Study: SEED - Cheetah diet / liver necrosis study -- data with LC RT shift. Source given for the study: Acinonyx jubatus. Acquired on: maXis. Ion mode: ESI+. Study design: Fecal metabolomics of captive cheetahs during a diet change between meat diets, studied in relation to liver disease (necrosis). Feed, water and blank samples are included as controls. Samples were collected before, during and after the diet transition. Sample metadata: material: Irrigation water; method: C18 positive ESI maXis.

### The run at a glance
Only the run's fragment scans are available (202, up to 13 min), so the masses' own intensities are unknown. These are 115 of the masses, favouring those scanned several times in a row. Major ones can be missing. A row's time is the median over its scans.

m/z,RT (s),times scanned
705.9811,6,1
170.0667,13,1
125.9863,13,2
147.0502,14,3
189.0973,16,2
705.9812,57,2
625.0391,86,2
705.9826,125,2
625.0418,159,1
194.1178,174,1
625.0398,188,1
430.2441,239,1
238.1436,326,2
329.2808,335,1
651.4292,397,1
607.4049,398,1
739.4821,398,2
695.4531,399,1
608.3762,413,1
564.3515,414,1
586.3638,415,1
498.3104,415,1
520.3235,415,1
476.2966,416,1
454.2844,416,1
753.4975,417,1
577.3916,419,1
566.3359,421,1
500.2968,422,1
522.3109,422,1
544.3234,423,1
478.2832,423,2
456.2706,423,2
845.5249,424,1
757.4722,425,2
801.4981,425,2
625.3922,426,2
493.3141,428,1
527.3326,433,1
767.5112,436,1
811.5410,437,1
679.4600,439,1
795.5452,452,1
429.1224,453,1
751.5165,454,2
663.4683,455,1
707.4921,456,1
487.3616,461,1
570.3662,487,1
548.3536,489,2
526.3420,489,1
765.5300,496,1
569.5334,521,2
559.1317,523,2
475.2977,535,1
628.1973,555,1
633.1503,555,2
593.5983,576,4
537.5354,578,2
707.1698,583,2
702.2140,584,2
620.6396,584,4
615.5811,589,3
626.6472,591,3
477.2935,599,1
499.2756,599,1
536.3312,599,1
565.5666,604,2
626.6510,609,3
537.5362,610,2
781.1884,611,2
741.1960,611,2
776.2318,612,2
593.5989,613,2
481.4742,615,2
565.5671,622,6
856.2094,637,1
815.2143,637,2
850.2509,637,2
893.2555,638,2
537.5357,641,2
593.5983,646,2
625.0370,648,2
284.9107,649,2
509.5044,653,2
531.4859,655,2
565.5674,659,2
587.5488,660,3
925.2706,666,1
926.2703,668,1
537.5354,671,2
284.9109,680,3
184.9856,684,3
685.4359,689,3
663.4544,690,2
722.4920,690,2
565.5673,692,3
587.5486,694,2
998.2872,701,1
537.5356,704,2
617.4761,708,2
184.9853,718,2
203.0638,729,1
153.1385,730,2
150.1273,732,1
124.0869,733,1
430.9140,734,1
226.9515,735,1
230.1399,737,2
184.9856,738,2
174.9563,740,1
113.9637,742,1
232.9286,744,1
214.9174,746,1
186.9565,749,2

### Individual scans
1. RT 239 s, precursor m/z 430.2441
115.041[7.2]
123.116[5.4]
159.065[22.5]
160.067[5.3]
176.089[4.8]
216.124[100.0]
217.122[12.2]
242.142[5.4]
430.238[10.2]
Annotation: [M+H]+ of C21H35NO8, probably COC(=O)CCC(=O)OCCN1C(C)(C)CC(OC(=O)CCC(=O)OC)CC1(C)C. Estimated probability 0.78.
Candidates for C21H35NO8 [M+H]+, with the chance of each: 0.78 COC(=O)CCC(=O)OCCN1C(C)(C)CC(OC(=O)CCC(=O)OC)CC1(C)C; 0.22 other
Fragment ions: 123.116: C9H15+; 159.065: C7H11O4+ (*CCOC(=O)CCC(=O)OC); 216.124: C10H18NO4+; 217.122: C14H17O2+

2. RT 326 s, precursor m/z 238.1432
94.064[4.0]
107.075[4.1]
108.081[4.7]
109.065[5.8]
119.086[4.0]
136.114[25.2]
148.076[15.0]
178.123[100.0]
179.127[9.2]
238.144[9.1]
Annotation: Likely formula C13H19NO3 ([M+H]+, ion C13H20NO3+). Estimated probability 0.88.
Fragment ions: 94.064: C6H8N+ (loss of C7H12O3); 108.081: C7H10N+ (loss of C6H10O3); 109.065: C7H9O+ (loss of C6H11NO2); 119.086: C9H11+ (loss of C4H9NO3); 148.076: C9H10NO+ (loss of C4H10O2); 178.123: C11H16NO+ (loss of C2H4O2); 238.144: precursor

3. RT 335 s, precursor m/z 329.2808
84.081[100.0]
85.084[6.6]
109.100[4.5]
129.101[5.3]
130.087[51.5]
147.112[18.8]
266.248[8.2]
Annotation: [M+H]+ of C18H36N2O3; a weak lead is Lauroyl Lysine, CCCCCCCCCCCC(=O)NCCCCC(N)C(=O)O or something close to it. Estimated probability 0.64.
Fragment ions: 84.081: C5H10N+; 129.101: C6H13N2O+; 130.087: C6H12NO2+ (loss of C12H25NO); 147.112: C6H15N2O2+ (loss of C12H22O); 266.248: C17H32NO+ (loss of CH5NO2)

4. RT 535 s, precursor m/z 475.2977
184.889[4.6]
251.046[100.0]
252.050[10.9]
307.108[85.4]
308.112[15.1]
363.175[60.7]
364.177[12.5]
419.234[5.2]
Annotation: Likely formula C28H43O4P ([M+H]+, ion C28H44O4P+). Estimated probability 0.90. Likely class: Organic phosphoric acids and derivatives.
Fragment ions: 251.046: C12H12O4P+; 307.108: C16H20O4P+ (loss of C12H24); 419.234: C24H36O4P+ (loss of C4H8)

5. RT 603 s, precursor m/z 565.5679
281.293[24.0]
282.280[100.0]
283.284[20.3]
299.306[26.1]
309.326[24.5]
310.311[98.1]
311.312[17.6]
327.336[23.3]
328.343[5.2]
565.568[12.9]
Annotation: Likely N-[2-(hexadecanoylamino)ethyl]octadecanamide, CCCCCCCCCCCCCCCCCC(=O)NCCNC(=O)CCCCCCCCCCCCCCC or a close isomer (C36H72N2O2, [M+H]+). Estimated probability 0.73.
Fragment ions: 282.280: C18H36NO+; 299.306: C18H39N2O+; 309.326: C20H41N2+; 310.311: C20H40NO+; 327.336: C20H43N2O+; 565.568: precursor

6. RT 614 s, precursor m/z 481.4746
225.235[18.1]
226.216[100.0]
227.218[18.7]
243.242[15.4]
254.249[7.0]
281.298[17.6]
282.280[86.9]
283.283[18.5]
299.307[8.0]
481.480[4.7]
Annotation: Likely formula C30H60N2O2 ([M+H]+, ion C30H61N2O2+). Estimated probability 0.97.
Candidates for C30H60N2O2 [M+H]+, with the chance of each: 0.18 CCCCCCCCCCCCCCCC(=O)NCCNC(=O)CCCCCCCCCCC (in silico); 0.82 other
Fragment ions: 226.216: C14H28NO+; 243.242: C14H31N2O+; 254.249: C16H32NO+; 282.280: C18H36NO+ (loss of C12H25NO); 299.307: C18H39N2O+ (loss of C12H22O)

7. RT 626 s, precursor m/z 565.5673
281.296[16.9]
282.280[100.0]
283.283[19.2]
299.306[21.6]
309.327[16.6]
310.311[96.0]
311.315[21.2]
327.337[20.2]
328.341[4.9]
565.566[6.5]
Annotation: Likely N-[2-(hexadecanoylamino)ethyl]octadecanamide, CCCCCCCCCCCCCCCCCC(=O)NCCNC(=O)CCCCCCCCCCCCCCC or a close isomer (C36H72N2O2, [M+H]+). Estimated probability 0.73. Likely class: Fatty Acyls.
Fragment ions: 281.296: C18H37N2+; 282.280: C18H36NO+; 299.306: C18H39N2O+; 309.327: C20H41N2+; 310.311: C20H40NO+; 327.337: C20H43N2O+; 565.566: precursor

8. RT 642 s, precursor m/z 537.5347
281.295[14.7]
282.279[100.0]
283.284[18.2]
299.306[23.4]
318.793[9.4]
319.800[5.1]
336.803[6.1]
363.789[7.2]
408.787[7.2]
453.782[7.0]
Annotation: [M+H]+ of C34H68N2O2; a weak lead is N-[2-(hexadecanoylamino)ethyl]hexadecanamide, CCCCCCCCCCCCCCCC(=O)NCCNC(=O)CCCCCCCCCCCCCCC or something close to it. Estimated probability 0.64.
Fragment ions: 281.295: C18H37N2+; 282.279: C18H36NO+; 299.306: C18H39N2O+

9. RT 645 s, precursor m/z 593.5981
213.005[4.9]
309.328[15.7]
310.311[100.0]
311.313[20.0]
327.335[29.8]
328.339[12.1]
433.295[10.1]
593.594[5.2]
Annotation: Likely formula C38H76N2O2 ([M+H]+, ion C38H77N2O2+). This scan alone may not settle the call. Estimated probability 0.90.
Candidates for C38H76N2O2 [M+H]+, with the chance of each: 0.39 CCCCCCCCCCCCCCCCCC(=O)NCCNC(=O)CCCCCCCCCCCCCCCCC; 0.11 N-(2-aminoethyl)-N-octadecanoyloctadecanamide, CCCCCCCCCCCCCCCCCC(=O)N(CCN)C(=O)CCCCCCCCCCCCCCCCC; 0.50 other
Fragment ions: 309.328: C20H41N2+; 310.311: C20H40NO+; 593.594: precursor

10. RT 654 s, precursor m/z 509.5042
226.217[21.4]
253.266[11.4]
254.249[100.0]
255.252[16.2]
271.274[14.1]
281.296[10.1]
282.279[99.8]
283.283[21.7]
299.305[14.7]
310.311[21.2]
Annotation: [M+H]+ of C32H64N2O2; a weak lead is N-[2-(tetradecanoylamino)ethyl]hexadecanamide, CCCCCCCCCCCCCCCC(=O)NCCNC(=O)CCCCCCCCCCCCC or something close to it. Estimated probability 0.50.
Fragment ions: 226.217: C14H28NO+; 254.249: C16H32NO+; 271.274: C16H35N2O+; 281.296: C18H37N2+; 282.279: C18H36NO+; 299.305: C18H39N2O+; 310.311: C20H40NO+ (loss of C12H25NO)

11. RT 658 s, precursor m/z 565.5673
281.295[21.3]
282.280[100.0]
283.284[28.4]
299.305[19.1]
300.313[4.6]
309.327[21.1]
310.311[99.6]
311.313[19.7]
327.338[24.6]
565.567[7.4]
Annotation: Likely N-[2-(hexadecanoylamino)ethyl]octadecanamide, CCCCCCCCCCCCCCCCCC(=O)NCCNC(=O)CCCCCCCCCCCCCCC or a close isomer (C36H72N2O2, [M+H]+). Estimated probability 0.73.
Fragment ions: 281.295: C18H37N2+; 282.280: C18H36NO+; 299.305: C18H39N2O+; 309.327: C20H41N2+; 310.311: C20H40NO+; 327.338: C20H43N2O+; 565.567: precursor

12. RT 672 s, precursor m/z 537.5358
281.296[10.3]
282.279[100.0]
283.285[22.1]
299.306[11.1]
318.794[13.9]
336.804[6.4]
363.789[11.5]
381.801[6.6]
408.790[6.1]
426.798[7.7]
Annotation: [M+H]+ of C34H68N2O2; a weak lead is N-[2-(hexadecanoylamino)ethyl]hexadecanamide, CCCCCCCCCCCCCCCC(=O)NCCNC(=O)CCCCCCCCCCCCCCC or something close to it. Estimated probability 0.65.
Fragment ions: 281.296: C18H37N2+; 282.279: C18H36NO+; 299.306: C18H39N2O+

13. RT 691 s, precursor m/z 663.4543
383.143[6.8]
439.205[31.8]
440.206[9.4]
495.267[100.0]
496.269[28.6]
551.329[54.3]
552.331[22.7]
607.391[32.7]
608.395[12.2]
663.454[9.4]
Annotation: Putatively Tris(2,4-di-tert-butylphenyl)phosphate (C42H63O4P, [M+H]+): CC(C)(C)c1ccc(OP(=O)(Oc2ccc(C(C)(C)C)cc2C(C)(C)C)Oc2ccc(C(C)(C)C)cc2C(C)(C)C)c(C(C)(C)C)c1.
Fragment ions: 439.205: C26H32O4P+; 495.267: C30H40O4P+ (loss of C12H24); 551.329: C34H48O4P+ (loss of C8H16); 607.391: C38H56O4P+ (loss of C4H8); 663.454: precursor

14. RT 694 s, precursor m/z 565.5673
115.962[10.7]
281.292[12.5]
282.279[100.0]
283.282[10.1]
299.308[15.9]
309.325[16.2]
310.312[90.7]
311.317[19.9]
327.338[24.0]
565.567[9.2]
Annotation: Likely N-[2-(hexadecanoylamino)ethyl]octadecanamide, CCCCCCCCCCCCCCCCCC(=O)NCCNC(=O)CCCCCCCCCCCCCCC or a close isomer (C36H72N2O2, [M+H]+). Estimated probability 0.73.
Fragment ions: 282.279: C18H36NO+; 309.325: C20H41N2+; 310.312: C20H40NO+; 327.338: C20H43N2O+; 565.567: precursor

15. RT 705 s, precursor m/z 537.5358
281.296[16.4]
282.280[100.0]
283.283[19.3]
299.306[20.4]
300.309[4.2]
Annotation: [M+H]+ of C34H68N2O2; a weak lead is N-[2-(hexadecanoylamino)ethyl]hexadecanamide, CCCCCCCCCCCCCCCC(=O)NCCNC(=O)CCCCCCCCCCCCCCC or something close to it. Estimated probability 0.68.
Fragment ions: 281.296: C18H37N2+; 282.280: C18H36NO+; 299.306: C18H39N2O+

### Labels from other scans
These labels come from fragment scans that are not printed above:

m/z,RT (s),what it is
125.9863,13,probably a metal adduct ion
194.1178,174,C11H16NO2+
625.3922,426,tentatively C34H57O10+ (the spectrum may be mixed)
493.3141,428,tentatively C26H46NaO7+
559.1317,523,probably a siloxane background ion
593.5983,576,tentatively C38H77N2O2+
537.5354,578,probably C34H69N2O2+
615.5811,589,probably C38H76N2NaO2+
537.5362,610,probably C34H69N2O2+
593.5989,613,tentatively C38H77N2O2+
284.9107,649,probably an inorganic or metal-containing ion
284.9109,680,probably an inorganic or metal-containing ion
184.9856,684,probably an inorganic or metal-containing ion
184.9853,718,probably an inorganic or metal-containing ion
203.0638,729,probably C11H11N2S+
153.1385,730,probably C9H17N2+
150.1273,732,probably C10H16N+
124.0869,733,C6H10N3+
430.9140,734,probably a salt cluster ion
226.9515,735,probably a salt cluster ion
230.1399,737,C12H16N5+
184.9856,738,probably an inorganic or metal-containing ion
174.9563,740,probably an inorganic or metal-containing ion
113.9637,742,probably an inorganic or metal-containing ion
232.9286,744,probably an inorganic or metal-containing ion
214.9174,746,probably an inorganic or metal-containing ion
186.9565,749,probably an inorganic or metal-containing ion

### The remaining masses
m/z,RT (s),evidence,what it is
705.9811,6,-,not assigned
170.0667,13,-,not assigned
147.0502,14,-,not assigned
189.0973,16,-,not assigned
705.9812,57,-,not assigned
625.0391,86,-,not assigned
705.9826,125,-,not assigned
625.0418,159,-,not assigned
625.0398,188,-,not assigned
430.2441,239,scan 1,"likely COC(=O)CCC(=O)OCCN1C(C)(C)CC(OC(=O)CCC(=O)OC)CC1(C)C, C21H35NO8 [M+H]+, usually a lab contaminant"
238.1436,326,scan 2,probably C13H19NO3 [M+H]+
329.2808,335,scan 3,"tentatively Lauroyl Lysine or an isomer, C18H36N2O3 [M+H]+"
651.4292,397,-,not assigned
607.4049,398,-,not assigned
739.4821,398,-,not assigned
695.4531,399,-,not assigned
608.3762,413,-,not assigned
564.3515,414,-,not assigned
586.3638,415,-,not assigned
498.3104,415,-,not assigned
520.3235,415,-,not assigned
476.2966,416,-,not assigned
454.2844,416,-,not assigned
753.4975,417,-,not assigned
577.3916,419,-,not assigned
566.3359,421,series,"probably a PEG-type polymer or detergent, one of a series 44.026 Da apart in neutral mass"
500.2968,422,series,"probably a PEG-type polymer or detergent, one of a series 44.026 Da apart in neutral mass"
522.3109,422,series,"probably a PEG-type polymer or detergent, one of a series 44.026 Da apart in neutral mass"
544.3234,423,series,"probably a PEG-type polymer or detergent, one of a series 44.026 Da apart in neutral mass"
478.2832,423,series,"probably a PEG-type polymer or detergent, one of a series 44.026 Da apart in neutral mass"
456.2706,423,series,"probably a PEG-type polymer or detergent, one of a series 44.026 Da apart in neutral mass"
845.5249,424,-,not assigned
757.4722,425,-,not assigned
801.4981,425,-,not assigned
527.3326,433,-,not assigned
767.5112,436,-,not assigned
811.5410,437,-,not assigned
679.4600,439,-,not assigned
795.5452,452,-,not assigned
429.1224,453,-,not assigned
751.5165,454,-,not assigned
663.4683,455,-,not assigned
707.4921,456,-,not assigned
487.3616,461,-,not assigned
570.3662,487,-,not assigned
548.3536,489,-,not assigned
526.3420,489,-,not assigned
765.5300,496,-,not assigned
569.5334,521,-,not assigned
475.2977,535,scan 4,probably C28H43O4P [M+H]+
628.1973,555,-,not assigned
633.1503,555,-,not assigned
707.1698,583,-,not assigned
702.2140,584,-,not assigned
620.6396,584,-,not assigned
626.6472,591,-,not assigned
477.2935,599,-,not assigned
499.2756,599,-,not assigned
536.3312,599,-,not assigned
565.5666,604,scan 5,"likely N-[2-(hexadecanoylamino)ethyl]octadecanamide or an isomer, C36H72N2O2 [M+H]+, usually a lab contaminant"
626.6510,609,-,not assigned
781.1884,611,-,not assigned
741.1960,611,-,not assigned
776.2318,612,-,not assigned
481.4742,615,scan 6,probably C30H60N2O2 [M+H]+
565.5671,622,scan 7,"likely N-[2-(hexadecanoylamino)ethyl]octadecanamide or an isomer, C36H72N2O2 [M+H]+, usually a lab contaminant"
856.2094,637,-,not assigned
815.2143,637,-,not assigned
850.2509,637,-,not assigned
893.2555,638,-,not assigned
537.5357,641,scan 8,"tentatively N-[2-(hexadecanoylamino)ethyl]hexadecanamide or an isomer, C34H68N2O2 [M+H]+, usually a lab contaminant"
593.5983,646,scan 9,probably C38H76N2O2 [M+H]+
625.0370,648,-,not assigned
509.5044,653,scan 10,"tentatively N-[2-(tetradecanoylamino)ethyl]hexadecanamide or an isomer, C32H64N2O2 [M+H]+, usually a lab contaminant"
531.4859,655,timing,"probably [M+Na]+ of the molecule that gives 509.5044 (C32H64N2O2), usually a lab contaminant"
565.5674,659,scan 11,"likely N-[2-(hexadecanoylamino)ethyl]octadecanamide or an isomer, C36H72N2O2 [M+H]+, usually a lab contaminant"
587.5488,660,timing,"probably [M+Na]+ of the molecule that gives 565.5674 (likely N-[2-(hexadecanoylamino)ethyl]octadecanamide or an isomer), usually a lab contaminant"
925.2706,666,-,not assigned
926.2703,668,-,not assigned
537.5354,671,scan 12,"tentatively N-[2-(hexadecanoylamino)ethyl]hexadecanamide or an isomer, C34H68N2O2 [M+H]+, usually a lab contaminant"
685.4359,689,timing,"probably [M+Na]+ of the molecule that gives 663.4544 (putatively Tris(2,4-di-tert-butylphenyl)phosphate), usually a lab contaminant"
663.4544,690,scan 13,"putatively Tris(2,4-di-tert-butylphenyl)phosphate, C42H63O4P [M+H]+, usually a lab contaminant"
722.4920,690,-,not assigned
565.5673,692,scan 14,"likely N-[2-(hexadecanoylamino)ethyl]octadecanamide or an isomer, C36H72N2O2 [M+H]+, usually a lab contaminant"
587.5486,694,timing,"probably [M+Na]+ of the molecule that gives 565.5673 (likely N-[2-(hexadecanoylamino)ethyl]octadecanamide or an isomer), usually a lab contaminant"
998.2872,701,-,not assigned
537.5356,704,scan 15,"tentatively N-[2-(hexadecanoylamino)ethyl]hexadecanamide or an isomer, C34H68N2O2 [M+H]+, usually a lab contaminant"
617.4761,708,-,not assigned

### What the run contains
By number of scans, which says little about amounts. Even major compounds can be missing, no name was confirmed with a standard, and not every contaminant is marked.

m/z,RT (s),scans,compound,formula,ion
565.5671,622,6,"likely N-[2-(hexadecanoylamino)ethyl]octadecanamide or an isomer, usually a lab contaminant",C36H72N2O2,[M+H]+
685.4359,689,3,"putatively Tris(2,4-di-tert-butylphenyl)phosphate, usually a lab contaminant",C42H63O4P,probably [M+Na]+
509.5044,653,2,"tentatively N-[2-(tetradecanoylamino)ethyl]hexadecanamide or an isomer, usually a lab contaminant",C32H64N2O2,[M+H]+
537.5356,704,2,"tentatively N-[2-(hexadecanoylamino)ethyl]hexadecanamide or an isomer, usually a lab contaminant",C34H68N2O2,[M+H]+
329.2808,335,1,tentatively Lauroyl Lysine or an isomer,C18H36N2O3,[M+H]+
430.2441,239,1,"likely COC(=O)CCC(=O)OCCN1C(C)(C)CC(OC(=O)CCC(=O)OC)CC1(C)C, usually a lab contaminant",C21H35NO8,[M+H]+